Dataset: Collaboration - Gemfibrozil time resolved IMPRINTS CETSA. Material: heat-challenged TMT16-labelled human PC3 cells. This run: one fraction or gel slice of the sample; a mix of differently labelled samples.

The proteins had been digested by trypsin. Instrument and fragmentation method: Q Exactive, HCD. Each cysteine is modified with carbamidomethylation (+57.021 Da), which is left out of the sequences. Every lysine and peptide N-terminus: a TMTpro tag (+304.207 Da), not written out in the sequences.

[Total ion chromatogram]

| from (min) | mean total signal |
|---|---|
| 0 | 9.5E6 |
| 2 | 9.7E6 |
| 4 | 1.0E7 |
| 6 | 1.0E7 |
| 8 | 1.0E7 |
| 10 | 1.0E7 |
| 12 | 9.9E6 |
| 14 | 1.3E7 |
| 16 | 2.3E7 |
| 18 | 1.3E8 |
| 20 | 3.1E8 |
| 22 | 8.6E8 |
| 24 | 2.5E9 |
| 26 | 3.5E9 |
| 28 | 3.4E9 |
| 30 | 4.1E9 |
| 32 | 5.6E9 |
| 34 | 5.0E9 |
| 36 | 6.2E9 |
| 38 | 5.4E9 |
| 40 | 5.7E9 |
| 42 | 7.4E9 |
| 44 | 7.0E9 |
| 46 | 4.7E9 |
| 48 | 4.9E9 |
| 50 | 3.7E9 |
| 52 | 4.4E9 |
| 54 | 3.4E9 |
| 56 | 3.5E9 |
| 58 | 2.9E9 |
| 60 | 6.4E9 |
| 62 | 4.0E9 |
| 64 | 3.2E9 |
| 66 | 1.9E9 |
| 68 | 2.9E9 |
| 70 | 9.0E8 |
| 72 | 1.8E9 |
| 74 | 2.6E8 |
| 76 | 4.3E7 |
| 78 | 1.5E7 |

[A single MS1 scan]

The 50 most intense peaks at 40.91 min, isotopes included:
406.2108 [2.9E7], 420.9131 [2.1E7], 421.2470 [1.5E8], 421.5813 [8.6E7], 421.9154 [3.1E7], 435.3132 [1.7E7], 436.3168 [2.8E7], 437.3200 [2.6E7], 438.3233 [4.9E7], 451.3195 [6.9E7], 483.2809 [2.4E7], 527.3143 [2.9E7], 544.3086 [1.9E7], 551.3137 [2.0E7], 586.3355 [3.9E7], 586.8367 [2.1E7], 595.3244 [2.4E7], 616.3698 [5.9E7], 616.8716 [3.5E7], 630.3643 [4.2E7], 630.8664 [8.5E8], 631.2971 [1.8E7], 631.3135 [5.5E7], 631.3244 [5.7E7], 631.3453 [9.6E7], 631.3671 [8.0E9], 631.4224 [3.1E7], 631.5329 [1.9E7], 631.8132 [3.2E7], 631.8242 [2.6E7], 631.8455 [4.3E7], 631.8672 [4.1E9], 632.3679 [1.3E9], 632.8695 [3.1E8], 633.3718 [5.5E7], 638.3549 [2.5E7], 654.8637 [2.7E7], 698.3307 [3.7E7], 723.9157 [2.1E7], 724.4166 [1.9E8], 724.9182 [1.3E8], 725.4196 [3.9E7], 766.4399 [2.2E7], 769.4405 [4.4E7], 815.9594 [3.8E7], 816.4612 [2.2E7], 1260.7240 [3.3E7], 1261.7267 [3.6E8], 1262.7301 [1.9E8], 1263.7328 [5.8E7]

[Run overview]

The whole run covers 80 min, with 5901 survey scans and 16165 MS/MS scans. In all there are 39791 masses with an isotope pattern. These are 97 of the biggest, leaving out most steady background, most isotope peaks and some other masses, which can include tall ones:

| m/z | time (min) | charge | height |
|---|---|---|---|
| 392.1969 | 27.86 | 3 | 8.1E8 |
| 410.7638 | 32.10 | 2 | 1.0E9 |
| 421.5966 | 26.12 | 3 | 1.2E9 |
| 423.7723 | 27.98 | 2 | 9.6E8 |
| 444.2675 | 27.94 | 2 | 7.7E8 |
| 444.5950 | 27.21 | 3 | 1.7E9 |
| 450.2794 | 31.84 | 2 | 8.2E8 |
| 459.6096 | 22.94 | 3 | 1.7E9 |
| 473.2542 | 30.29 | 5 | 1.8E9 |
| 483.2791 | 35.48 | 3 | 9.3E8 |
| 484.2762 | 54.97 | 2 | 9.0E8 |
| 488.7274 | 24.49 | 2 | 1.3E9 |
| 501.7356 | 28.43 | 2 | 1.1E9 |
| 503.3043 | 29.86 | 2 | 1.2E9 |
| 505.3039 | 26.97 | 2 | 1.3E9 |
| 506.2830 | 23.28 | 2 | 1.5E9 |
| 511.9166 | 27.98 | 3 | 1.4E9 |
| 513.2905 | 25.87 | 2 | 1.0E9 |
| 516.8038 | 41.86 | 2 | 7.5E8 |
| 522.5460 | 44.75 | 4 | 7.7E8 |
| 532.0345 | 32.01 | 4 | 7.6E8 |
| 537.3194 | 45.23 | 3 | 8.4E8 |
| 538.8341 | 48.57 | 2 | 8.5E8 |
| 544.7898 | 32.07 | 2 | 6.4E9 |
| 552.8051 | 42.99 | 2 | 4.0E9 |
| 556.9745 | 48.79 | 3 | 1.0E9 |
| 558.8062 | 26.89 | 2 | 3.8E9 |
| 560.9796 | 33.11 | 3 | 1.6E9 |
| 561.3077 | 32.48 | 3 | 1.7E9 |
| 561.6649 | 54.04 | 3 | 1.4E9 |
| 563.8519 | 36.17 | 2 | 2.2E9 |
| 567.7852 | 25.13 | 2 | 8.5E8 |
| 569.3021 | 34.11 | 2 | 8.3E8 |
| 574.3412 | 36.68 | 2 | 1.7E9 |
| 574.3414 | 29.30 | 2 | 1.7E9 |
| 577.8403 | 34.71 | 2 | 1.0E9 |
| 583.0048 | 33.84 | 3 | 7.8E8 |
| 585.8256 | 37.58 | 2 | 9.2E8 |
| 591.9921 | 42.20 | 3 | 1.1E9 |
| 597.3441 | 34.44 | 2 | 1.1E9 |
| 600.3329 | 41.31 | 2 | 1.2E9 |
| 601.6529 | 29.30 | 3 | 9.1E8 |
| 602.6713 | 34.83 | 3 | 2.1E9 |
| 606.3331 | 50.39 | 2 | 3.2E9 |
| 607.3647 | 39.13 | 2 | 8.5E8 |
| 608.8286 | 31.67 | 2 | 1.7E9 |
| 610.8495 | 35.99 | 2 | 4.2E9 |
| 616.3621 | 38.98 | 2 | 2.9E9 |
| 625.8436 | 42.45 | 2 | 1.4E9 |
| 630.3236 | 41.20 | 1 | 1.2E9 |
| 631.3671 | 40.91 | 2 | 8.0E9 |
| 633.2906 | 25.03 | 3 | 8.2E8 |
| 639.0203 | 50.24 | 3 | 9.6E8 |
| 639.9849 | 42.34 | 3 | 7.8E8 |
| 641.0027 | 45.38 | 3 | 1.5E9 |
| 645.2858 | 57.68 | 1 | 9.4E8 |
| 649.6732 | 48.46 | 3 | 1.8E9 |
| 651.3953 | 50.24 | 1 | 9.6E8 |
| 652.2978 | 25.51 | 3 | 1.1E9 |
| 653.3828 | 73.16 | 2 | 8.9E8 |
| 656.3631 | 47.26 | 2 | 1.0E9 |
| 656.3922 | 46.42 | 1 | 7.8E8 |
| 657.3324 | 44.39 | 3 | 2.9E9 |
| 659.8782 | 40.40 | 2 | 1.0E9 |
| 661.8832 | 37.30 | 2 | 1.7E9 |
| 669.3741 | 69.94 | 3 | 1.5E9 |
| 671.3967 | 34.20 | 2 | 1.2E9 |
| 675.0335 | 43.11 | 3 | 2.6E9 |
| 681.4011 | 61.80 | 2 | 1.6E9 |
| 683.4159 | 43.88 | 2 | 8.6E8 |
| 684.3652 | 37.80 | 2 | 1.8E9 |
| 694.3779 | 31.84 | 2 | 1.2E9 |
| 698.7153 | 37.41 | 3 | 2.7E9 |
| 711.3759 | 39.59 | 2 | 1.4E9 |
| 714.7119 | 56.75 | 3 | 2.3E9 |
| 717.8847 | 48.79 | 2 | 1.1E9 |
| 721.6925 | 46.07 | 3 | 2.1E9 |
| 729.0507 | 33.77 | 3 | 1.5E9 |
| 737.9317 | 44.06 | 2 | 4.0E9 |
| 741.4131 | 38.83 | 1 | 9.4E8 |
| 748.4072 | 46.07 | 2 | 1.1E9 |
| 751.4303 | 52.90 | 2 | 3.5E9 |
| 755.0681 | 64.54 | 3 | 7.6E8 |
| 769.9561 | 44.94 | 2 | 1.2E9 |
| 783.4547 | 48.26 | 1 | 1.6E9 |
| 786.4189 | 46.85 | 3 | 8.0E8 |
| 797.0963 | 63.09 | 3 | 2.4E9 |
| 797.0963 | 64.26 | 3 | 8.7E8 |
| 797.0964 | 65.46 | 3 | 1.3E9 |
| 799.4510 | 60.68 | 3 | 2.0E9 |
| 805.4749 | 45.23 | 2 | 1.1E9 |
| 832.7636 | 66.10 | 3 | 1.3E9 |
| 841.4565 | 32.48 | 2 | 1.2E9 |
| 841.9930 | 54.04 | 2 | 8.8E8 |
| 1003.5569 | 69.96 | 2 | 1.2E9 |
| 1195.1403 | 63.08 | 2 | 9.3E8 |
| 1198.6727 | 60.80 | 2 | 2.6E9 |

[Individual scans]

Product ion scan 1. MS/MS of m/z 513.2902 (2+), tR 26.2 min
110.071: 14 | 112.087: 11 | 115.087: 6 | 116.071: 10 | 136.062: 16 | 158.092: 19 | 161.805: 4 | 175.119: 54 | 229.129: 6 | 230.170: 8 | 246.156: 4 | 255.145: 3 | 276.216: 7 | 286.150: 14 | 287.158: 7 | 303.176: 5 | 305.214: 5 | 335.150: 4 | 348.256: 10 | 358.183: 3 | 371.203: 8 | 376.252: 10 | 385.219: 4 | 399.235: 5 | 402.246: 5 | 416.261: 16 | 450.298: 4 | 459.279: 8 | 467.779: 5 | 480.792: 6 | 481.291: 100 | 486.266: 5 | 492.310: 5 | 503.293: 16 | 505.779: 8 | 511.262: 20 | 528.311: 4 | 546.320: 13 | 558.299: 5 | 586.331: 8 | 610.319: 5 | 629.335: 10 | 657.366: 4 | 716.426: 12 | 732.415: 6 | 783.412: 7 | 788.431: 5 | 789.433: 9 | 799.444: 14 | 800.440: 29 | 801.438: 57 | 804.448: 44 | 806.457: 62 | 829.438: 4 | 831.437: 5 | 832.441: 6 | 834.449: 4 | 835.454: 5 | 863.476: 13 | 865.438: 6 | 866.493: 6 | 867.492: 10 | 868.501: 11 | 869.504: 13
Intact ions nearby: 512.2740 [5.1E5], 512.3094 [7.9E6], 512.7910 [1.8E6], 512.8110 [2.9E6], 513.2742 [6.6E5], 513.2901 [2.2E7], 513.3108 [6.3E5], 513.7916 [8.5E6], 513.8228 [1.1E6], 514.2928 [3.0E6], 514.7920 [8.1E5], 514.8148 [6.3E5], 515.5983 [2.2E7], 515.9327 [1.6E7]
Match: AM[Oxidation]SIGAR (confidence 0.99)
Source protein: Proteasome subunit alpha type-1 (PSMA1, P25786)
Marked peaks:
110.071: 14 = unassigned | 112.087: 11 = imm(R-NH3) | 115.087: 6 = unassigned | 116.071: 10 = unassigned | 136.062: 16 = unassigned | 158.092: 19 = y1-NH3 | 161.805: 4 = unassigned | 175.119: 54 = y1 | 229.129: 6 = y2-NH3 | 230.170: 8 = unassigned | 246.156: 4 = y2 | 255.145: 3 = unassigned | 276.216: 7 = unassigned | 286.150: 14 = y3-NH3 | 287.158: 7 = unassigned | 303.176: 5 = y3 | 305.214: 5 = cleaved tag | 335.150: 4 = unassigned | 348.256: 10 = a1 | 358.183: 3 = unassigned | 371.203: 8 = unassigned | 376.252: 10 = b1 | 385.219: 4 = unassigned | 399.235: 5 = y4-NH3 | 402.246: 5 = unassigned | 416.261: 16 = y4 | 450.298: 4 = unassigned | 459.279: 8 = unassigned | 467.779: 5 = unassigned | 480.792: 6 = unassigned | 481.291: 100 = parent-CH4SO 2+ | 486.266: 5 = y5-NH3 | 492.310: 5 = unassigned | 503.293: 16 = y5 | 505.779: 8 = unassigned | 511.262: 20 = unassigned | 528.311: 4 = unassigned | 546.320: 13 = b3-CH4SO | 558.299: 5 = unassigned | 586.331: 8 = y6-CH4SO | 610.319: 5 = b3 | 629.335: 10 = unassigned | 657.366: 4 = unassigned | 716.426: 12 = b5-CH4SO | 732.415: 6 = unassigned | 783.412: 7 = unassigned | 788.431: 5 = unassigned | 789.433: 9 = unassigned | 799.444: 14 = unassigned | 800.440: 29 = unassigned | 801.438: 57 = unassigned | 804.448: 44 = unassigned | 806.457: 62 = unassigned | 829.438: 4 = unassigned | 831.437: 5 = unassigned | 832.441: 6 = unassigned | 834.449: 4 = unassigned | 835.454: 5 = unassigned | 863.476: 13 = unassigned | 865.438: 6 = unassigned | 866.493: 6 = unassigned | 867.492: 10 = unassigned | 868.501: 11 = unassigned | 869.504: 13 = unassigned

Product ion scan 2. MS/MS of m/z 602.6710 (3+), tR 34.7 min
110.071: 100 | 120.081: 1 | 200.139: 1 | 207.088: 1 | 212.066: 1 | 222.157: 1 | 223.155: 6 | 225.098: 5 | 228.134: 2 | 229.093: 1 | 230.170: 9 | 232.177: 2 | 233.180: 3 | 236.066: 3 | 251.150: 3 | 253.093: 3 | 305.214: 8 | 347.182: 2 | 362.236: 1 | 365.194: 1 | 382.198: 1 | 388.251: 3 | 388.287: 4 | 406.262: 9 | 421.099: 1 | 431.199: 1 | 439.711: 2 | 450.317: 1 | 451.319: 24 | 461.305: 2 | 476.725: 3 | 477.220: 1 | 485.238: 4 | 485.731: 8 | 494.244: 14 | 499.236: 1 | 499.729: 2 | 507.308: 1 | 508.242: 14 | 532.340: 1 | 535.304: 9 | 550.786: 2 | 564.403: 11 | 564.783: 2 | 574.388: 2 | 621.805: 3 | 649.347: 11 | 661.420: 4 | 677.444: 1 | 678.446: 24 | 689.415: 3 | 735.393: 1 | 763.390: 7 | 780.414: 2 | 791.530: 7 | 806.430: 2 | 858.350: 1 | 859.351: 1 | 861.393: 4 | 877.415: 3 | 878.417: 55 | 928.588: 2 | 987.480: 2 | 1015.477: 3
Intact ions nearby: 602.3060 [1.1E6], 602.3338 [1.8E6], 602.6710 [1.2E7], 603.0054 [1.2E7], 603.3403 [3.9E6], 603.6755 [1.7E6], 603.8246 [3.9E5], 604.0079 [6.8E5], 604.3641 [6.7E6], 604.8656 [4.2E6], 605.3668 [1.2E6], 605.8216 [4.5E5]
Match: TENNDHINLK (confidence 0.99)
Source protein: Small ubiquitin-related modifier 2 (SUMO2, P61956)
Marked peaks:
110.071: 100 = imm(H) | 120.081: 1 = unassigned | 200.139: 1 = internal IN-CO | 207.088: 1 = unassigned | 212.066: 1 = unassigned | 222.157: 1 = unassigned | 223.155: 6 = internal HI-CO | 225.098: 5 = internal DH-CO | 228.134: 2 = internal IN | 229.093: 1 = internal NN | 230.170: 9 = unassigned | 232.177: 2 = unassigned | 233.180: 3 = unassigned | 236.066: 3 = unassigned | 251.150: 3 = internal HI | 253.093: 3 = internal DH | 305.214: 8 = cleaved tag | 347.182: 2 = unassigned | 362.236: 1 = unassigned | 365.194: 1 = internal HIN | 382.198: 1 = unassigned | 388.251: 3 = unassigned | 388.287: 4 = unassigned | 406.262: 9 = b1 | 421.099: 1 = unassigned | 431.199: 1 = unassigned | 439.711: 2 = unassigned | 450.317: 1 = unassigned | 451.319: 24 = y1 | 461.305: 2 = unassigned | 476.725: 3 = unassigned | 477.220: 1 = unassigned | 485.238: 4 = unassigned | 485.731: 8 = unassigned | 494.244: 14 = unassigned | 499.236: 1 = b6-H2O 2+ | 499.729: 2 = b6-NH3 2+ | 507.308: 1 = a2 | 508.242: 14 = b6 2+ | 532.340: 1 = unassigned | 535.304: 9 = b2 | 550.786: 2 = unassigned | 564.403: 11 = y2 | 564.783: 2 = b7 2+ | 574.388: 2 = unassigned | 621.805: 3 = b8 2+ | 649.347: 11 = b3 | 661.420: 4 = y3-NH3 | 677.444: 1 = unassigned | 678.446: 24 = y3 | 689.415: 3 = unassigned | 735.393: 1 = a4 | 763.390: 7 = b4 | 780.414: 2 = unassigned | 791.530: 7 = y4 | 806.430: 2 = unassigned | 858.350: 1 = unassigned | 859.351: 1 = unassigned | 861.393: 4 = b5-NH3 | 877.415: 3 = unassigned | 878.417: 55 = b5 | 928.588: 2 = y5 | 987.480: 2 = a6 | 1015.477: 3 = b6

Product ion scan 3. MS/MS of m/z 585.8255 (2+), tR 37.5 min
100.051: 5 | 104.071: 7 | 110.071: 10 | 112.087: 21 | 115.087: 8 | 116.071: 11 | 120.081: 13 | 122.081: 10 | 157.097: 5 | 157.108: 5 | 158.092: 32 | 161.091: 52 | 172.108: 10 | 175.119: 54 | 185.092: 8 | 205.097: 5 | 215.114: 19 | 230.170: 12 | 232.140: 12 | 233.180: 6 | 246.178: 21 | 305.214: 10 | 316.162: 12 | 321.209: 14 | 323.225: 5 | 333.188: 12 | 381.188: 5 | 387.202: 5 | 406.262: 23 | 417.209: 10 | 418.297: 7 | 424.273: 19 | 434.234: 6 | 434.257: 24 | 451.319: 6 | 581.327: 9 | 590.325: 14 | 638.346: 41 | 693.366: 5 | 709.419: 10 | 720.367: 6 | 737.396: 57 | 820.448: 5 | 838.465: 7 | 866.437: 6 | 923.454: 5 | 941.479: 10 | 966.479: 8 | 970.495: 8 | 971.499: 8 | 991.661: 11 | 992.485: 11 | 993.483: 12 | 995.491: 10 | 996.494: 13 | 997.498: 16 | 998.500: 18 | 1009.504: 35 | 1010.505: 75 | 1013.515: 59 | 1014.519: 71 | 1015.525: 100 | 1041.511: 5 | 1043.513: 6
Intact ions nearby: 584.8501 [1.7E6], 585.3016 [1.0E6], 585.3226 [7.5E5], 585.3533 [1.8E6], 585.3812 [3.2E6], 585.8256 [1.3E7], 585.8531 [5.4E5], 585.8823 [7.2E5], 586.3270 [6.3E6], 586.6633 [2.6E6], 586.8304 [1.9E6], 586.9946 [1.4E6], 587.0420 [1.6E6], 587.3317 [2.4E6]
Match: EFGVTTGR (confidence 0.99)
Source protein: Adenylosuccinate synthetase isozyme 2 (ADSS2, P30520)
Marked peaks:
100.051: 5 = unassigned | 104.071: 7 = unassigned | 110.071: 10 = unassigned | 112.087: 21 = imm(R-NH3) | 115.087: 8 = unassigned | 116.071: 11 = unassigned | 120.081: 13 = imm(F) | 122.081: 10 = unassigned | 157.097: 5 = unassigned | 157.108: 5 = y1-H2O | 158.092: 32 = y1-NH3 | 161.091: 52 = unassigned | 172.108: 10 = unassigned | 175.119: 54 = y1 | 185.092: 8 = unassigned | 205.097: 5 = unassigned | 215.114: 19 = y2-NH3 | 230.170: 12 = unassigned | 232.140: 12 = y2 | 233.180: 6 = unassigned | 246.178: 21 = unassigned | 305.214: 10 = cleaved tag | 316.162: 12 = y3-NH3 | 321.209: 14 = unassigned | 323.225: 5 = unassigned | 333.188: 12 = y3 | 381.188: 5 = unassigned | 387.202: 5 = unassigned | 406.262: 23 = a1 | 417.209: 10 = y4-NH3 | 418.297: 7 = unassigned | 424.273: 19 = unassigned | 434.234: 6 = y4 | 434.257: 24 = b1 | 451.319: 6 = unassigned | 581.327: 9 = b2 | 590.325: 14 = y6 | 638.346: 41 = b3 | 693.366: 5 = unassigned | 709.419: 10 = unassigned | 720.367: 6 = y7-NH3 | 737.396: 57 = y7 | 820.448: 5 = b5-H2O | 838.465: 7 = b5 | 866.437: 6 = unassigned | 923.454: 5 = unassigned | 941.479: 10 = unassigned | 966.479: 8 = unassigned | 970.495: 8 = unassigned | 971.499: 8 = unassigned | 991.661: 11 = unassigned | 992.485: 11 = unassigned | 993.483: 12 = unassigned | 995.491: 10 = unassigned | 996.494: 13 = unassigned | 997.498: 16 = unassigned | 998.500: 18 = unassigned | 1009.504: 35 = unassigned | 1010.505: 75 = unassigned | 1013.515: 59 = unassigned | 1014.519: 71 = unassigned | 1015.525: 100 = unassigned | 1041.511: 5 = unassigned | 1043.513: 6 = unassigned

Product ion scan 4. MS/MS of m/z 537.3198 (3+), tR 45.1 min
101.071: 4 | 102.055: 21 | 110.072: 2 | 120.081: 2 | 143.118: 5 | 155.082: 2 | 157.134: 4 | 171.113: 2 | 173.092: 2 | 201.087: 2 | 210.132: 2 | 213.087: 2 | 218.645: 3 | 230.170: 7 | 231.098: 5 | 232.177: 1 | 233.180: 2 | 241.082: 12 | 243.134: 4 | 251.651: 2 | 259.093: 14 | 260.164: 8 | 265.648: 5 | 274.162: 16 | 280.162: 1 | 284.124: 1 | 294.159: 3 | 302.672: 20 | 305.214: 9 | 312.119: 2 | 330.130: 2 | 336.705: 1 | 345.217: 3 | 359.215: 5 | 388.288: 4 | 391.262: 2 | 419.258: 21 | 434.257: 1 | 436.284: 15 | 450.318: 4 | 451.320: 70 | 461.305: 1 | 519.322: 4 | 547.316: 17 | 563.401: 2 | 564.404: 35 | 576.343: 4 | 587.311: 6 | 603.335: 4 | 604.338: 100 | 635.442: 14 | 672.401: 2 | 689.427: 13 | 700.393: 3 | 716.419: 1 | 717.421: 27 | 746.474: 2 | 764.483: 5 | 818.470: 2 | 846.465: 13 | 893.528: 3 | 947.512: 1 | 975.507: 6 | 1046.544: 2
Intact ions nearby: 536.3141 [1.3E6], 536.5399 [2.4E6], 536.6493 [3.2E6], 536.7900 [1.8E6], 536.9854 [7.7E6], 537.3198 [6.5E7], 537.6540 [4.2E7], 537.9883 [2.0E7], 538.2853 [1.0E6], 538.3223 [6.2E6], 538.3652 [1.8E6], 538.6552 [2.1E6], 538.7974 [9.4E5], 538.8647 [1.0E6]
Match: NQGIEEALK (confidence 0.99)
Source protein: Vinculin (VCL, P18206)
Marked peaks:
101.071: 4 = imm(Q) | 102.055: 21 = imm(E) | 110.072: 2 = unassigned | 120.081: 2 = unassigned | 143.118: 5 = internal GI-CO | 155.082: 2 = unassigned | 157.134: 4 = unassigned | 171.113: 2 = internal GI | 173.092: 2 = internal EA-CO | 201.087: 2 = internal EA | 210.132: 2 = unassigned | 213.087: 2 = unassigned | 218.645: 3 = unassigned | 230.170: 7 = unassigned | 231.098: 5 = internal EE-CO | 232.177: 1 = unassigned | 233.180: 2 = unassigned | 241.082: 12 = internal EE-H2O | 243.134: 4 = internal IE | 251.651: 2 = unassigned | 259.093: 14 = internal EE | 260.164: 8 = unassigned | 265.648: 5 = unassigned | 274.162: 16 = unassigned | 280.162: 1 = unassigned | 284.124: 1 = unassigned | 294.159: 3 = unassigned | 302.672: 20 = unassigned | 305.214: 9 = cleaved tag | 312.119: 2 = internal EEA-H2O | 330.130: 2 = internal EEA | 336.705: 1 = unassigned | 345.217: 3 = unassigned | 359.215: 5 = unassigned | 388.288: 4 = unassigned | 391.262: 2 = a1 | 419.258: 21 = b1 | 434.257: 1 = unassigned | 436.284: 15 = unassigned | 450.318: 4 = unassigned | 451.320: 70 = y1 | 461.305: 1 = unassigned | 519.322: 4 = a2 | 547.316: 17 = b2 | 563.401: 2 = unassigned | 564.404: 35 = y2 | 576.343: 4 = a3 | 587.311: 6 = b3-NH3 | 603.335: 4 = unassigned | 604.338: 100 = b3 | 635.442: 14 = y3 | 672.401: 2 = unassigned | 689.427: 13 = a4 | 700.393: 3 = b4-NH3 | 716.419: 1 = unassigned | 717.421: 27 = b4 | 746.474: 2 = y4-H2O | 764.483: 5 = y4 | 818.470: 2 = a5 | 846.465: 13 = b5 | 893.528: 3 = y5 | 947.512: 1 = a6 | 975.507: 6 = b6 | 1046.544: 2 = b7

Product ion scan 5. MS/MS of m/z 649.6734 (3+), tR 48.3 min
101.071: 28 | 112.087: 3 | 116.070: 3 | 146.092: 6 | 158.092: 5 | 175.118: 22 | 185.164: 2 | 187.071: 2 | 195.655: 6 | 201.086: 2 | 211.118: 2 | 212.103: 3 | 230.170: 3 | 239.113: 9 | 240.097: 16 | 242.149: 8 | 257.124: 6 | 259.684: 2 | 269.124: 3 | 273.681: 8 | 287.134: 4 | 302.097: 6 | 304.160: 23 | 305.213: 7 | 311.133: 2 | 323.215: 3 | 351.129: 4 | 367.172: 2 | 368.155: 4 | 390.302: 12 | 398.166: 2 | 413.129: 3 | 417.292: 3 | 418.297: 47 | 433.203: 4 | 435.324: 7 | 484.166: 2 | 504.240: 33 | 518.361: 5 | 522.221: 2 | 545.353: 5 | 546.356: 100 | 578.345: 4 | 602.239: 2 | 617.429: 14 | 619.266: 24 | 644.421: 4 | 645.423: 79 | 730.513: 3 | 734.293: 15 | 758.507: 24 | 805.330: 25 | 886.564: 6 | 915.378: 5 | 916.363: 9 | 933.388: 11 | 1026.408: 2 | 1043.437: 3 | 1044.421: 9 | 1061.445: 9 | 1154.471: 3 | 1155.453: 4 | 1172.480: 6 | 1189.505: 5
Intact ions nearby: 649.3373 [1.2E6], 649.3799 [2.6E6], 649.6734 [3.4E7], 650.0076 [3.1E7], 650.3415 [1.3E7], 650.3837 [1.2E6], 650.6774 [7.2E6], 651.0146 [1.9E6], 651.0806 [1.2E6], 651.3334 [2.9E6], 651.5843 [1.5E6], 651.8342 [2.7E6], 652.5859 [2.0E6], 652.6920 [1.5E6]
Match: IQVLQQQADDAEER (confidence 0.99)
Source protein: Isoform 2 of Tropomyosin alpha-3 chain (TPM3, P06753-2) (or a close relative)
Marked peaks:
101.071: 28 = imm(Q) | 112.087: 3 = imm(R-NH3) | 116.070: 3 = unassigned | 146.092: 6 = unassigned | 158.092: 5 = y1-NH3 | 175.118: 22 = y1 | 185.164: 2 = unassigned | 187.071: 2 = internal AD | 195.655: 6 = unassigned | 201.086: 2 = internal AE | 211.118: 2 = unassigned | 212.103: 3 = unassigned | 230.170: 3 = unassigned | 239.113: 9 = unassigned | 240.097: 16 = unassigned | 242.149: 8 = internal LQ | 257.124: 6 = internal QQ | 259.684: 2 = unassigned | 269.124: 3 = unassigned | 273.681: 8 = unassigned | 287.134: 4 = y2-NH3 | 302.097: 6 = internal ADD | 304.160: 23 = y2 | 305.213: 7 = cleaved tag | 311.133: 2 = unassigned | 323.215: 3 = unassigned | 351.129: 4 = unassigned | 367.172: 2 = unassigned | 368.155: 4 = unassigned | 390.302: 12 = a1 | 398.166: 2 = unassigned | 413.129: 3 = unassigned | 417.292: 3 = unassigned | 418.297: 47 = b1 | 433.203: 4 = y3 | 435.324: 7 = unassigned | 484.166: 2 = unassigned | 504.240: 33 = y4 | 518.361: 5 = a2 | 522.221: 2 = y9-H2O 2+ | 545.353: 5 = unassigned | 546.356: 100 = b2 | 578.345: 4 = unassigned | 602.239: 2 = y5-NH3 | 617.429: 14 = a3 | 619.266: 24 = y5 | 644.421: 4 = unassigned | 645.423: 79 = b3 | 730.513: 3 = a4 | 734.293: 15 = y6 | 758.507: 24 = b4 | 805.330: 25 = y7 | 886.564: 6 = b5 | 915.378: 5 = y8-H2O | 916.363: 9 = y8-NH3 | 933.388: 11 = y8 | 1026.408: 2 = unassigned | 1043.437: 3 = y9-H2O | 1044.421: 9 = y9-NH3 | 1061.445: 9 = y9 | 1154.471: 3 = unassigned | 1155.453: 4 = unassigned | 1172.480: 6 = y10-NH3 | 1189.505: 5 = y10

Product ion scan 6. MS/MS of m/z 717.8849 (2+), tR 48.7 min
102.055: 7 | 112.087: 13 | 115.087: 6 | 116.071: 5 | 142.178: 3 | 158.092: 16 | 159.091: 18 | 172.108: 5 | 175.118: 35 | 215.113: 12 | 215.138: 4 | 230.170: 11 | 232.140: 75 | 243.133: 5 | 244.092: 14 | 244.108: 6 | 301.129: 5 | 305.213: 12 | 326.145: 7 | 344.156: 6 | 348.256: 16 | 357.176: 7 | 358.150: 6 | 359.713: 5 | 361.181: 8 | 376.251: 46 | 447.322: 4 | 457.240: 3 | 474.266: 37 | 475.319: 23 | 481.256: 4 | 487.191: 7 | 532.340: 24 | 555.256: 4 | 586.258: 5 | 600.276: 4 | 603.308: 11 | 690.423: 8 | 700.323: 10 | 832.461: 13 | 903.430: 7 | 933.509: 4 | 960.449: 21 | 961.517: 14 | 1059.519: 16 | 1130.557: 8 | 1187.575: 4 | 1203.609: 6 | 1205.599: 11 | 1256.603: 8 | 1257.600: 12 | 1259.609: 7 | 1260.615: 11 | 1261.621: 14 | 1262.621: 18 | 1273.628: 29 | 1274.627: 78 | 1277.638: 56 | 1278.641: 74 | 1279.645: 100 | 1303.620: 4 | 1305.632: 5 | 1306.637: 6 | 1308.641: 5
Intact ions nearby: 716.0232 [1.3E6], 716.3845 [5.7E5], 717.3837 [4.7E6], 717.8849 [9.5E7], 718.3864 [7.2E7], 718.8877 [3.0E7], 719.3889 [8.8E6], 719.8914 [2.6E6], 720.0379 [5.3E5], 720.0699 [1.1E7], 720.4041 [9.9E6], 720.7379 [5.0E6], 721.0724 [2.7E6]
Match: AVGWNELEGR (confidence 0.99)
Source protein: Pterin-4-alpha-carbinolamine dehydratase (PCBD1, P61457)
Marked peaks:
102.055: 7 = imm(E) | 112.087: 13 = imm(R-NH3) | 115.087: 6 = unassigned | 116.071: 5 = unassigned | 142.178: 3 = unassigned | 158.092: 16 = y1-NH3 | 159.091: 18 = imm(W) | 172.108: 5 = unassigned | 175.118: 35 = y1 | 215.113: 12 = y2-NH3 | 215.138: 4 = internal EL-CO | 230.170: 11 = unassigned | 232.140: 75 = y2 | 243.133: 5 = internal EL | 244.092: 14 = internal NE | 244.108: 6 = internal GW | 301.129: 5 = internal WN | 305.213: 12 = cleaved tag | 326.145: 7 = unassigned | 344.156: 6 = y3-NH3 | 348.256: 16 = a1 | 357.176: 7 = internal NEL | 358.150: 6 = internal GWN | 359.713: 5 = unassigned | 361.181: 8 = y3 | 376.251: 46 = b1 | 447.322: 4 = a2 | 457.240: 3 = y4-NH3 | 474.266: 37 = y4 | 475.319: 23 = b2 | 481.256: 4 = unassigned | 487.191: 7 = internal GWNE | 532.340: 24 = b3 | 555.256: 4 = unassigned | 586.258: 5 = unassigned | 600.276: 4 = unassigned | 603.308: 11 = y5 | 690.423: 8 = unassigned | 700.323: 10 = y6-NH3 | 832.461: 13 = b5 | 903.430: 7 = y7 | 933.509: 4 = unassigned | 960.449: 21 = y8 | 961.517: 14 = unassigned | 1059.519: 16 = y9 | 1130.557: 8 = unassigned | 1187.575: 4 = unassigned | 1203.609: 6 = unassigned | 1205.599: 11 = unassigned | 1256.603: 8 = unassigned | 1257.600: 12 = unassigned | 1259.609: 7 = unassigned | 1260.615: 11 = unassigned | 1261.621: 14 = unassigned | 1262.621: 18 = unassigned | 1273.628: 29 = unassigned | 1274.627: 78 = unassigned | 1277.638: 56 = unassigned | 1278.641: 74 = unassigned | 1279.645: 100 = unassigned | 1303.620: 4 = unassigned | 1305.632: 5 = unassigned | 1306.637: 6 = unassigned | 1308.641: 5 = unassigned

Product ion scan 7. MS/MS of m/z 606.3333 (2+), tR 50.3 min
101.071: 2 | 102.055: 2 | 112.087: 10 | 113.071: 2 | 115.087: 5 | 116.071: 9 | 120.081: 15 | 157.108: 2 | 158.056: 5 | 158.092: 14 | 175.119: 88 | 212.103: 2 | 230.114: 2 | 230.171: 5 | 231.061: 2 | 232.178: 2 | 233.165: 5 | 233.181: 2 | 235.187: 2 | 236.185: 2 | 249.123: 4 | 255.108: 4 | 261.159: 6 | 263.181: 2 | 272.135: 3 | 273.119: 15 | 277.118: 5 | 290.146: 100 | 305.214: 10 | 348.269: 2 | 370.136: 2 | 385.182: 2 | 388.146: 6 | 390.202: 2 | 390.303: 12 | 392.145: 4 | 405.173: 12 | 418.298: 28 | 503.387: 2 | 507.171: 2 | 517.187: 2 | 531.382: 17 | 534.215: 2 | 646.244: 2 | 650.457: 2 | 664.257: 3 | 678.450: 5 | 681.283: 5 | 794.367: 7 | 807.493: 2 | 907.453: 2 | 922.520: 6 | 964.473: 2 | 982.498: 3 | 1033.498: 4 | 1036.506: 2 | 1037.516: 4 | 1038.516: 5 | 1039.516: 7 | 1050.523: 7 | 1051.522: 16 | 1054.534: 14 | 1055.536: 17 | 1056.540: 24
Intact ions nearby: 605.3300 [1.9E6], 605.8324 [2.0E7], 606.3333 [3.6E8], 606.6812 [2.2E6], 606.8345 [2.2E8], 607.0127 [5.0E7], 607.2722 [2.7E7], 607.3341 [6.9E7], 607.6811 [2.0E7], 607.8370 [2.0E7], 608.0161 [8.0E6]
Match: IIFEDDR (confidence 0.99)
Source protein: Adenosine 5'-monophosphoramidase HINT1 (HINT1, P49773)
Marked peaks:
101.071: 2 = unassigned | 102.055: 2 = imm(E) | 112.087: 10 = imm(R-NH3) | 113.071: 2 = unassigned | 115.087: 5 = unassigned | 116.071: 9 = unassigned | 120.081: 15 = imm(F) | 157.108: 2 = y1-H2O | 158.056: 5 = unassigned | 158.092: 14 = y1-NH3 | 175.119: 88 = y1 | 212.103: 2 = unassigned | 230.114: 2 = unassigned | 230.171: 5 = unassigned | 231.061: 2 = internal DD | 232.178: 2 = unassigned | 233.165: 5 = internal IF-CO | 233.181: 2 = unassigned | 235.187: 2 = unassigned | 236.185: 2 = unassigned | 249.123: 4 = internal FE-CO | 255.108: 4 = unassigned | 261.159: 6 = internal IF | 263.181: 2 = unassigned | 272.135: 3 = y2-H2O | 273.119: 15 = y2-NH3 | 277.118: 5 = internal FE | 290.146: 100 = y2 | 305.214: 10 = cleaved tag | 348.269: 2 = unassigned | 370.136: 2 = unassigned | 385.182: 2 = unassigned | 388.146: 6 = y3-NH3 | 390.202: 2 = internal IFE | 390.303: 12 = a1 | 392.145: 4 = internal FED | 405.173: 12 = y3 | 418.298: 28 = b1 | 503.387: 2 = a2 | 507.171: 2 = internal FEDD | 517.187: 2 = y4-NH3 | 531.382: 17 = b2 | 534.215: 2 = y4 | 646.244: 2 = unassigned | 650.457: 2 = a3 | 664.257: 3 = y5-NH3 | 678.450: 5 = b3 | 681.283: 5 = y5 | 794.367: 7 = y6 | 807.493: 2 = b4 | 907.453: 2 = unassigned | 922.520: 6 = b5 | 964.473: 2 = unassigned | 982.498: 3 = unassigned | 1033.498: 4 = unassigned | 1036.506: 2 = unassigned | 1037.516: 4 = unassigned | 1038.516: 5 = unassigned | 1039.516: 7 = unassigned | 1050.523: 7 = unassigned | 1051.522: 16 = unassigned | 1054.534: 14 = unassigned | 1055.536: 17 = unassigned | 1056.540: 24 = unassigned

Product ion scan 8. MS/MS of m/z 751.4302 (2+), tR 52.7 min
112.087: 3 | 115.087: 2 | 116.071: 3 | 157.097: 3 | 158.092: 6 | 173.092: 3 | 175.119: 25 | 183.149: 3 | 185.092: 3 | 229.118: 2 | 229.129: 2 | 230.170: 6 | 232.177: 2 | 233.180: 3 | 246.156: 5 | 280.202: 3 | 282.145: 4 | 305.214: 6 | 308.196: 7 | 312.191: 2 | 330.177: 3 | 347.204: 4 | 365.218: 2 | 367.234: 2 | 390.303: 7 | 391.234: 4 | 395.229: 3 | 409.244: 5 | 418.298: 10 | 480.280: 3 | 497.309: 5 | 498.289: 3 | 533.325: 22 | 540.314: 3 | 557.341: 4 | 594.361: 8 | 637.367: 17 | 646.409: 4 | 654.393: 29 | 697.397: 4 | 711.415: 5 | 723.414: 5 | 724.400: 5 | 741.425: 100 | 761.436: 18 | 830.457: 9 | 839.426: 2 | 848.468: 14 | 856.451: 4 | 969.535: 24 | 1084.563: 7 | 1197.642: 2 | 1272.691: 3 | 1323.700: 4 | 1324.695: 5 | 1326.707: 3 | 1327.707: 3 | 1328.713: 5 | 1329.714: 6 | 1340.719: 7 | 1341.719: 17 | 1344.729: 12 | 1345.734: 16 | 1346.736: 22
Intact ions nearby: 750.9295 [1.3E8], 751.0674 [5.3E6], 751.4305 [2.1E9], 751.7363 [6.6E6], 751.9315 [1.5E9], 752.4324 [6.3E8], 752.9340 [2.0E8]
Match: LDIDSPPITAR (confidence 0.99)
Source protein: Pyruvate kinase PKM (PKM, P14618)
Marked peaks:
112.087: 3 = imm(R-NH3) | 115.087: 2 = unassigned | 116.071: 3 = unassigned | 157.097: 3 = internal SP-CO | 158.092: 6 = y1-NH3 | 173.092: 3 = internal TA | 175.119: 25 = y1 | 183.149: 3 = unassigned | 185.092: 3 = internal SP | 229.118: 2 = internal DI | 229.129: 2 = y2-NH3 | 230.170: 6 = unassigned | 232.177: 2 = unassigned | 233.180: 3 = unassigned | 246.156: 5 = y2 | 280.202: 3 = unassigned | 282.145: 4 = internal SPP | 305.214: 6 = cleaved tag | 308.196: 7 = internal PPI | 312.191: 2 = internal PIT | 330.177: 3 = y3-NH3 | 347.204: 4 = y3 | 365.218: 2 = unassigned | 367.234: 2 = unassigned | 390.303: 7 = a1 | 391.234: 4 = unassigned | 395.229: 3 = internal SPPI | 409.244: 5 = internal PPIT | 418.298: 10 = b1 | 480.280: 3 = internal PPITA | 497.309: 5 = unassigned | 498.289: 3 = unassigned | 533.325: 22 = b2 | 540.314: 3 = y5-NH3 | 557.341: 4 = y5 | 594.361: 8 = unassigned | 637.367: 17 = y6-NH3 | 646.409: 4 = b3 | 654.393: 29 = y6 | 697.397: 4 = unassigned | 711.415: 5 = unassigned | 723.414: 5 = y7-H2O | 724.400: 5 = y7-NH3 | 741.425: 100 = y7 | 761.436: 18 = b4 | 830.457: 9 = b5-H2O | 839.426: 2 = y8-NH3 | 848.468: 14 = b5 | 856.451: 4 = y8 | 969.535: 24 = y9 | 1084.563: 7 = y10 | 1197.642: 2 = unassigned | 1272.691: 3 = unassigned | 1323.700: 4 = unassigned | 1324.695: 5 = unassigned | 1326.707: 3 = unassigned | 1327.707: 3 = unassigned | 1328.713: 5 = unassigned | 1329.714: 6 = unassigned | 1340.719: 7 = unassigned | 1341.719: 17 = unassigned | 1344.729: 12 = unassigned | 1345.734: 16 = unassigned | 1346.736: 22 = unassigned

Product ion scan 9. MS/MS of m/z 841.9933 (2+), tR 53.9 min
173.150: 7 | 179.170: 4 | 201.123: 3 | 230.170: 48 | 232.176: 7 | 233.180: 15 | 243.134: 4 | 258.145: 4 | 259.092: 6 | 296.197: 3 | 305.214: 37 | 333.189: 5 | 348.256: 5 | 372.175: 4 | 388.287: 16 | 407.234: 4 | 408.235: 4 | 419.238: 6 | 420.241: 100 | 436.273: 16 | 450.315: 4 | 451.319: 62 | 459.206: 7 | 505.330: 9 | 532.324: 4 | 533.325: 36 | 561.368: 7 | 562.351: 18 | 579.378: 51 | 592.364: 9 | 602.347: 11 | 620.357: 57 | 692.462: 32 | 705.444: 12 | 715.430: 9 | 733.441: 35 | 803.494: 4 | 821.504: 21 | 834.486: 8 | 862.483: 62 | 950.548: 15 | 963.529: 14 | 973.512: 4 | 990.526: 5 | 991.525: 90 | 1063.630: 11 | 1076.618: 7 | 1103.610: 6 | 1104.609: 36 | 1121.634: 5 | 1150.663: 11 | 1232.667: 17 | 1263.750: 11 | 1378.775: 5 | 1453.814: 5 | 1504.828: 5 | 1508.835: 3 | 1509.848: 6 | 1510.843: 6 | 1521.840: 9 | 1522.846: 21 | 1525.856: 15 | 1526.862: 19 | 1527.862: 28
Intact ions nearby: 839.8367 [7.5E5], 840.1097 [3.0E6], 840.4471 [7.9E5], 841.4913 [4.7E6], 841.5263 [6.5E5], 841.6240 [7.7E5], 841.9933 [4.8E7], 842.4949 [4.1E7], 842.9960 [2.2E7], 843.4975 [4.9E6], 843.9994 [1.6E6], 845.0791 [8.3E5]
Match: DLSLEEIQK (confidence 0.99)
Source protein: Stathmin (STMN1, P16949) (or a close relative)
Marked peaks:
173.150: 7 = unassigned | 179.170: 4 = unassigned | 201.123: 3 = internal LS | 230.170: 48 = unassigned | 232.176: 7 = unassigned | 233.180: 15 = unassigned | 243.134: 4 = internal LE | 258.145: 4 = unassigned | 259.092: 6 = internal EE | 296.197: 3 = unassigned | 305.214: 37 = cleaved tag | 333.189: 5 = unassigned | 348.256: 5 = unassigned | 372.175: 4 = internal LEE | 388.287: 16 = unassigned | 407.234: 4 = unassigned | 408.235: 4 = unassigned | 419.238: 6 = unassigned | 420.241: 100 = b1 | 436.273: 16 = unassigned | 450.315: 4 = unassigned | 451.319: 62 = y1 | 459.206: 7 = internal SLEE | 505.330: 9 = a2 | 532.324: 4 = y6 2+ | 533.325: 36 = b2 | 561.368: 7 = y2-H2O | 562.351: 18 = y2-NH3 | 579.378: 51 = y2 | 592.364: 9 = a3 | 602.347: 11 = b3-H2O | 620.357: 57 = b3 | 692.462: 32 = y3 | 705.444: 12 = a4 | 715.430: 9 = b4-H2O | 733.441: 35 = b4 | 803.494: 4 = y4-H2O | 821.504: 21 = y4 | 834.486: 8 = a5 | 862.483: 62 = b5 | 950.548: 15 = y5 | 963.529: 14 = a6 | 973.512: 4 = b6-H2O | 990.526: 5 = unassigned | 991.525: 90 = b6 | 1063.630: 11 = y6 | 1076.618: 7 = a7 | 1103.610: 6 = unassigned | 1104.609: 36 = b7 | 1121.634: 5 = unassigned | 1150.663: 11 = y7 | 1232.667: 17 = b8 | 1263.750: 11 = y8 | 1378.775: 5 = unassigned | 1453.814: 5 = unassigned | 1504.828: 5 = unassigned | 1508.835: 3 = unassigned | 1509.848: 6 = unassigned | 1510.843: 6 = unassigned | 1521.840: 9 = unassigned | 1522.846: 21 = unassigned | 1525.856: 15 = unassigned | 1526.862: 19 = unassigned | 1527.862: 28 = unassigned

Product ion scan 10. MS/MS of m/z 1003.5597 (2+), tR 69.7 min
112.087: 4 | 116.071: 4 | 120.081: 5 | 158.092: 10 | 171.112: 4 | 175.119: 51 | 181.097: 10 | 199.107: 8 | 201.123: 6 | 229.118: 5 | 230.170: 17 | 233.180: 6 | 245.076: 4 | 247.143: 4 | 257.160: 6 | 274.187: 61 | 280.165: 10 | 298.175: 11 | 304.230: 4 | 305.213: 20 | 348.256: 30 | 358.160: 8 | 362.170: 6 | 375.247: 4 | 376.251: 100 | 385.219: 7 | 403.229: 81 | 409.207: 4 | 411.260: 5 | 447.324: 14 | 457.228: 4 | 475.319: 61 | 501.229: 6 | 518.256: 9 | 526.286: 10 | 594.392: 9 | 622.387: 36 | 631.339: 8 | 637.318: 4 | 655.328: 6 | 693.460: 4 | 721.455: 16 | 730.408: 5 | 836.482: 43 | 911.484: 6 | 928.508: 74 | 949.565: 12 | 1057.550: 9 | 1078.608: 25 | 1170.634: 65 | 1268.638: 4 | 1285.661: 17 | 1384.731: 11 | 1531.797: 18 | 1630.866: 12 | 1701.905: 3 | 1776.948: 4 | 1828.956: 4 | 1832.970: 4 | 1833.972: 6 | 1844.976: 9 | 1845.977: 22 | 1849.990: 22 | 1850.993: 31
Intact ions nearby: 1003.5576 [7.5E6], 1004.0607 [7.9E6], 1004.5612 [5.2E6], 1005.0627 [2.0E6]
Match: AVFVDLEPTVIDEVR (confidence 0.99)
Source protein: Tubulin alpha-1B chain (TUBA1B, P68363) (or a close relative)
Marked peaks:
112.087: 4 = imm(R-NH3) | 116.071: 4 = unassigned | 120.081: 5 = imm(F) | 158.092: 10 = y1-NH3 | 171.112: 4 = internal PT-CO | 175.119: 51 = y1 | 181.097: 10 = internal PT-H2O | 199.107: 8 = internal PT | 201.123: 6 = internal TV | 229.118: 5 = internal DL | 230.170: 17 = unassigned | 233.180: 6 = unassigned | 245.076: 4 = internal DE | 247.143: 4 = internal VF | 257.160: 6 = y2-NH3 | 274.187: 61 = y2 | 280.165: 10 = internal PTV-H2O | 298.175: 11 = internal PTV | 304.230: 4 = unassigned | 305.213: 20 = cleaved tag | 348.256: 30 = a1 | 358.160: 8 = internal DLE | 362.170: 6 = internal FVD | 375.247: 4 = unassigned | 376.251: 100 = b1 | 385.219: 7 = y3-H2O | 403.229: 81 = y3 | 409.207: 4 = unassigned | 411.260: 5 = internal PTVI | 447.324: 14 = a2 | 457.228: 4 = internal VDLE | 475.319: 61 = b2 | 501.229: 6 = y4-NH3 | 518.256: 9 = y4 | 526.286: 10 = internal PTVID | 594.392: 9 = a3 | 622.387: 36 = b3 | 631.339: 8 = y5 | 637.318: 4 = unassigned | 655.328: 6 = internal PTVIDE | 693.460: 4 = a4 | 721.455: 16 = b4 | 730.408: 5 = y6 | 836.482: 43 = b5 | 911.484: 6 = y8-NH3 | 928.508: 74 = y8 | 949.565: 12 = b6 | 1057.550: 9 = y9 | 1078.608: 25 = b7 | 1170.634: 65 = y10 | 1268.638: 4 = y11-NH3 | 1285.661: 17 = y11 | 1384.731: 11 = y12 | 1531.797: 18 = y13 | 1630.866: 12 = y14 | 1701.905: 3 = unassigned | 1776.948: 4 = unassigned | 1828.956: 4 = unassigned | 1832.970: 4 = unassigned | 1833.972: 6 = unassigned | 1844.976: 9 = unassigned | 1845.977: 22 = unassigned | 1849.990: 22 = unassigned | 1850.993: 31 = unassigned

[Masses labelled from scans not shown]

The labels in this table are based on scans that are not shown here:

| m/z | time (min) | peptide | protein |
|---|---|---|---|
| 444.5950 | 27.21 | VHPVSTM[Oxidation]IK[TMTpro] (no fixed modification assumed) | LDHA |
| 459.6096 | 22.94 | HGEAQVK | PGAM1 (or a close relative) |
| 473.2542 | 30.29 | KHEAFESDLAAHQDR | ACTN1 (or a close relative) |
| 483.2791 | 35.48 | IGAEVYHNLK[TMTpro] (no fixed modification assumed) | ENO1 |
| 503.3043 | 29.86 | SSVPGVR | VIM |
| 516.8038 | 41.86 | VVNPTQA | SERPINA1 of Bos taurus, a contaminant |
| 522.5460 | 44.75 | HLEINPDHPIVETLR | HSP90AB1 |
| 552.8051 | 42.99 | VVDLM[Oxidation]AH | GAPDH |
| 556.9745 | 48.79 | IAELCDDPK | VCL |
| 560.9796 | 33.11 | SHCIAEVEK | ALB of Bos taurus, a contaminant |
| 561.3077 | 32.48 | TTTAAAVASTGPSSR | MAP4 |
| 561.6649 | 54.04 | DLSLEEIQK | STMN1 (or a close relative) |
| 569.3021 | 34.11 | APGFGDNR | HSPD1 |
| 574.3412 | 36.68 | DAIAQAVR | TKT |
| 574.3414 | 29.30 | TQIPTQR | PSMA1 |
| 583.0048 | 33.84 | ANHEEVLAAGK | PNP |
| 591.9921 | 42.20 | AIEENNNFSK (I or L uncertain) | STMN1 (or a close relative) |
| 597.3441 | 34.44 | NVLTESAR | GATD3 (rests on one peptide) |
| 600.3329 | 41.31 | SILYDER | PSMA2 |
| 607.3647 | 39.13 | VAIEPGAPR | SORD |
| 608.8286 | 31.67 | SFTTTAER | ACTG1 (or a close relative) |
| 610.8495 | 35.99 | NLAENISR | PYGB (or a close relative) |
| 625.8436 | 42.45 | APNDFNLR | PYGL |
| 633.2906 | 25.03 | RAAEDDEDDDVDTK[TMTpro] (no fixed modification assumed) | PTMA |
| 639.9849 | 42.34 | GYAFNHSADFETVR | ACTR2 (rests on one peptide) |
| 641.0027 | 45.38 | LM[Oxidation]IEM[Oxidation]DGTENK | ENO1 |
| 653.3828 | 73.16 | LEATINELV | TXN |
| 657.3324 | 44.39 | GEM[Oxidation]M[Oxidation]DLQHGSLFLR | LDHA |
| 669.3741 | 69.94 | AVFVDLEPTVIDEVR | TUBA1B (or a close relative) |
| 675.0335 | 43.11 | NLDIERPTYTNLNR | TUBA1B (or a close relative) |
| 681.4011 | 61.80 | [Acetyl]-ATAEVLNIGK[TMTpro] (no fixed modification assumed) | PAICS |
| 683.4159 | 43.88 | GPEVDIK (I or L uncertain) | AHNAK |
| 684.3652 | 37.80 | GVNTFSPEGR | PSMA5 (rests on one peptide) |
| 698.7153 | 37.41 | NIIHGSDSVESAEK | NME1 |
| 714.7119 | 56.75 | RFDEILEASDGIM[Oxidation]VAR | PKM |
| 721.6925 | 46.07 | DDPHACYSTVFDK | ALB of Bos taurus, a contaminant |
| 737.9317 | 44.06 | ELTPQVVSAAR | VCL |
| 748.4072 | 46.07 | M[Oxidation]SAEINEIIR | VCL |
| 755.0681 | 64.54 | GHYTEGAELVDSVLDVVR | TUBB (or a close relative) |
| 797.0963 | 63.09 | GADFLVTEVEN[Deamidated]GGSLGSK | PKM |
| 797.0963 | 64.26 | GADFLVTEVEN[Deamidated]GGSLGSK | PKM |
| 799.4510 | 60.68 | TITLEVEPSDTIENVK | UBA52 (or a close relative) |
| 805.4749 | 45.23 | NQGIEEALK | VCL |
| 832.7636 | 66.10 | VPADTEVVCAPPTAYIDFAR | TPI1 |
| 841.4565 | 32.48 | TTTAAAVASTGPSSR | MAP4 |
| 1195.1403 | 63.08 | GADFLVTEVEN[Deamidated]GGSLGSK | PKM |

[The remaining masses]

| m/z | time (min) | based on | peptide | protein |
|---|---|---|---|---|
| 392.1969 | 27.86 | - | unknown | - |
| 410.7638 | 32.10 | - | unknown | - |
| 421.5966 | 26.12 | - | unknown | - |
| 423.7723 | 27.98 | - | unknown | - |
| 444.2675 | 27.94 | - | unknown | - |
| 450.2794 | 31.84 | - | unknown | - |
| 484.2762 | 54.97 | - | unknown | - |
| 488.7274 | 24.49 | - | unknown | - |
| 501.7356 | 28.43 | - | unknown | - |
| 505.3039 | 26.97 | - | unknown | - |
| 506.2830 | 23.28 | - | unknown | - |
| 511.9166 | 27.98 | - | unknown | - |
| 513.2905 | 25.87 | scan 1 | AM[Oxidation]SIGAR | PSMA1 |
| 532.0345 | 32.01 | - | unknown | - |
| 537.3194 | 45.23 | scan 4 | NQGIEEALK | VCL |
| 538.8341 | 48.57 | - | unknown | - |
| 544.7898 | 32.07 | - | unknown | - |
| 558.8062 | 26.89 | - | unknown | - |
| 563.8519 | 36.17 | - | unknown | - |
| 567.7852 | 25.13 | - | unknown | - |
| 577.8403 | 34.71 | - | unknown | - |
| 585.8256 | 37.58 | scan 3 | EFGVTTGR | ADSS2 |
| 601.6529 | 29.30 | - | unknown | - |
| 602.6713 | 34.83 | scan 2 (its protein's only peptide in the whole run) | TENNDHINLK | SUMO2 (rests on one peptide) |
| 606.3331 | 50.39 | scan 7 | IIFEDDR | HINT1 |
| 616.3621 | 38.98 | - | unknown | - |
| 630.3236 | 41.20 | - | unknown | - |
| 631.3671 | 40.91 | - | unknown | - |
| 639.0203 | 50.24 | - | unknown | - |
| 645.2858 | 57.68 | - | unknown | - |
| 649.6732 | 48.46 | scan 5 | IQVLQQQADDAEER | TPM3 (or a close relative) |
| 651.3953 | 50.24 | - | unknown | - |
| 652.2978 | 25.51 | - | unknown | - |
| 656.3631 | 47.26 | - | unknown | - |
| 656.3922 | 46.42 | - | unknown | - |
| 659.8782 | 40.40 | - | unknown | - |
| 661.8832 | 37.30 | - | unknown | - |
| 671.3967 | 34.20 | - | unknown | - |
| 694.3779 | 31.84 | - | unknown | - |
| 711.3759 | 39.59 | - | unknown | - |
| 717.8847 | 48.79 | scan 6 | AVGWNELEGR | PCBD1 |
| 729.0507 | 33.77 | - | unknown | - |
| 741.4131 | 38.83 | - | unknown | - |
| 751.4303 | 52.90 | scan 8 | LDIDSPPITAR | PKM |
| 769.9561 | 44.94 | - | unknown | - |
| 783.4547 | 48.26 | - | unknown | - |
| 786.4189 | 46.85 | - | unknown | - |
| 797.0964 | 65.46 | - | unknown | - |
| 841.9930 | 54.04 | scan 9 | DLSLEEIQK | STMN1 (or a close relative) |
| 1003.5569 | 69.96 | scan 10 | AVFVDLEPTVIDEVR | TUBA1B (or a close relative) |
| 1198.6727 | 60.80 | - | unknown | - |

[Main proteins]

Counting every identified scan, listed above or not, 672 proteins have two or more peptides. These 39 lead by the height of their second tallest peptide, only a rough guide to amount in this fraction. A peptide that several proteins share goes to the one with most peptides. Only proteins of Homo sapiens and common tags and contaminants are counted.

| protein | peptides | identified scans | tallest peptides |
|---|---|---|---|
| Pyruvate kinase PKM (PKM, P14618) | 27 | 72 | 3.5E9 2.4E9 2.3E9 |
| L-lactate dehydrogenase A chain (LDHA, P00338) | 9 | 17 | 2.9E9 1.7E9 4.5E7 |
| Albumin (ALB, P02769, Bos taurus), a common contaminant | 19 | 33 | 2.1E9 1.6E9 4.0E8 |
| Tubulin alpha-1B chain (TUBA1B, P68363) (or a close relative) | 8 | 32 | 2.6E9 1.5E9 1.9E8 |
| Vinculin (VCL, P18206) | 35 | 64 | 4.0E9 1.1E9 1.1E9 |
| Stathmin (STMN1, P16949) | 8 | 19 | 1.4E9 1.1E9 9.9E7 |
| Proteasome subunit alpha type-1 (PSMA1, P25786) | 4 | 7 | 1.7E9 1.0E9 7.5E7 |
| Alpha-enolase (ENO1, P06733) | 15 | 25 | 1.5E9 9.3E8 2.7E8 |
| Neuroblast differentiation-associated protein AHNAK (AHNAK, Q09666) | 31 | 49 | 8.6E8 7.8E8 3.5E8 |
| Glycogen phosphorylase, liver form (PYGL, P06737) | 16 | 20 | 1.4E9 7.1E8 3.8E8 |
| Prothymosin alpha (PTMA, P06454) | 2 | 13 | 8.2E8 6.6E8 |
| Fructose-bisphosphate aldolase A (ALDOA, P04075) | 24 | 48 | 2.7E9 5.5E8 4.8E8 |
| Tubulin beta chain (TUBB, P07437) | 16 | 39 | 7.6E8 5.5E8 1.2E8 |
| 60 kDa heat shock protein, mitochondrial (HSPD1, P10809) | 6 | 9 | 8.3E8 5.2E8 2.2E8 |
| Phosphoglycerate mutase 1 (PGAM1, P18669) | 4 | 11 | 1.7E9 5.0E8 1.7E7 |
| Endoplasmic reticulum chaperone BiP (HSPA5, P11021) | 9 | 17 | 5.8E8 4.8E8 2.0E8 |
| Actin-related protein 2/3 complex subunit 1B (ARPC1B, O15143) | 2 | 5 | 9.0E8 4.7E8 |
| Glycogen phosphorylase, brain form (PYGB, P11216) | 11 | 19 | 4.2E9 4.5E8 1.5E8 |
| L-lactate dehydrogenase B chain (LDHB, P07195) | 4 | 10 | 5.3E8 4.5E8 1.1E8 |
| PDZ and LIM domain protein 1 (PDLIM1, O00151) | 7 | 13 | 5.3E8 4.3E8 2.4E8 |
| Triosephosphate isomerase (TPI1, P60174) | 5 | 12 | 1.3E9 4.1E8 6.6E6 |
| Purine nucleoside phosphorylase (PNP, P00491) | 5 | 10 | 7.8E8 4.0E8 7.4E7 |
| Fascin (FSCN1, Q16658) | 8 | 9 | 4.2E8 4.0E8 3.6E8 |
| Alpha-actinin-1 (ACTN1, P12814) | 21 | 36 | 1.8E9 3.9E8 3.7E8 |
| Microtubule-associated protein 4 (MAP4, P27816) | 19 | 37 | 1.7E9 3.8E8 3.0E8 |
| Protein disulfide-isomerase (P4HB, P07237) | 10 | 15 | 4.0E8 3.7E8 1.2E8 |
| Calumenin (CALU, O43852) | 5 | 9 | 4.3E8 3.5E8 1.6E8 |
| Protein S100-A6 (S100A6, P06703) | 7 | 7 | 4.9E8 3.4E8 3.2E7 |
| Vimentin (VIM, P08670) | 11 | 16 | 1.2E9 3.3E8 9.8E7 |
| Heat shock protein HSP 90-alpha (HSP90AA1, P07900) | 10 | 14 | 3.9E8 3.3E8 1.5E8 |
| Prefoldin subunit 2 (PFDN2, Q9UHV9) | 5 | 6 | 4.5E8 3.3E8 5.0E7 |
| 14-3-3 protein gamma (YWHAG, P61981) | 4 | 8 | 3.5E8 3.2E8 8.8E7 |
| Eukaryotic translation initiation factor 4B (EIF4B, P23588) | 4 | 7 | 6.5E8 3.2E8 2.7E7 |
| Pterin-4-alpha-carbinolamine dehydratase (PCBD1, P61457) | 4 | 10 | 1.1E9 2.9E8 3.4E7 |
| Bifunctional phosphoribosylaminoimidazole carboxylase/phosphoribosylaminoimidazole succinocarboxamide synthetase (PAICS, P22234) | 6 | 11 | 1.6E9 2.8E8 7.6E7 |
| Phosphoglucomutase-1 (PGM1, P36871) | 5 | 8 | 3.2E8 2.7E8 1.7E8 |
| Isoform 2 of Tropomyosin alpha-4 chain (TPM4, P67936-2) | 4 | 7 | 5.8E8 2.7E8 7.8E7 |
| Transitional endoplasmic reticulum ATPase (VCP, P55072) | 9 | 12 | 2.7E8 2.6E8 1.8E8 |
| Actin, cytoplasmic 2 (ACTG1, P63261) (or a close relative) | 27 | 45 | 1.7E9 2.4E8 2.2E8 |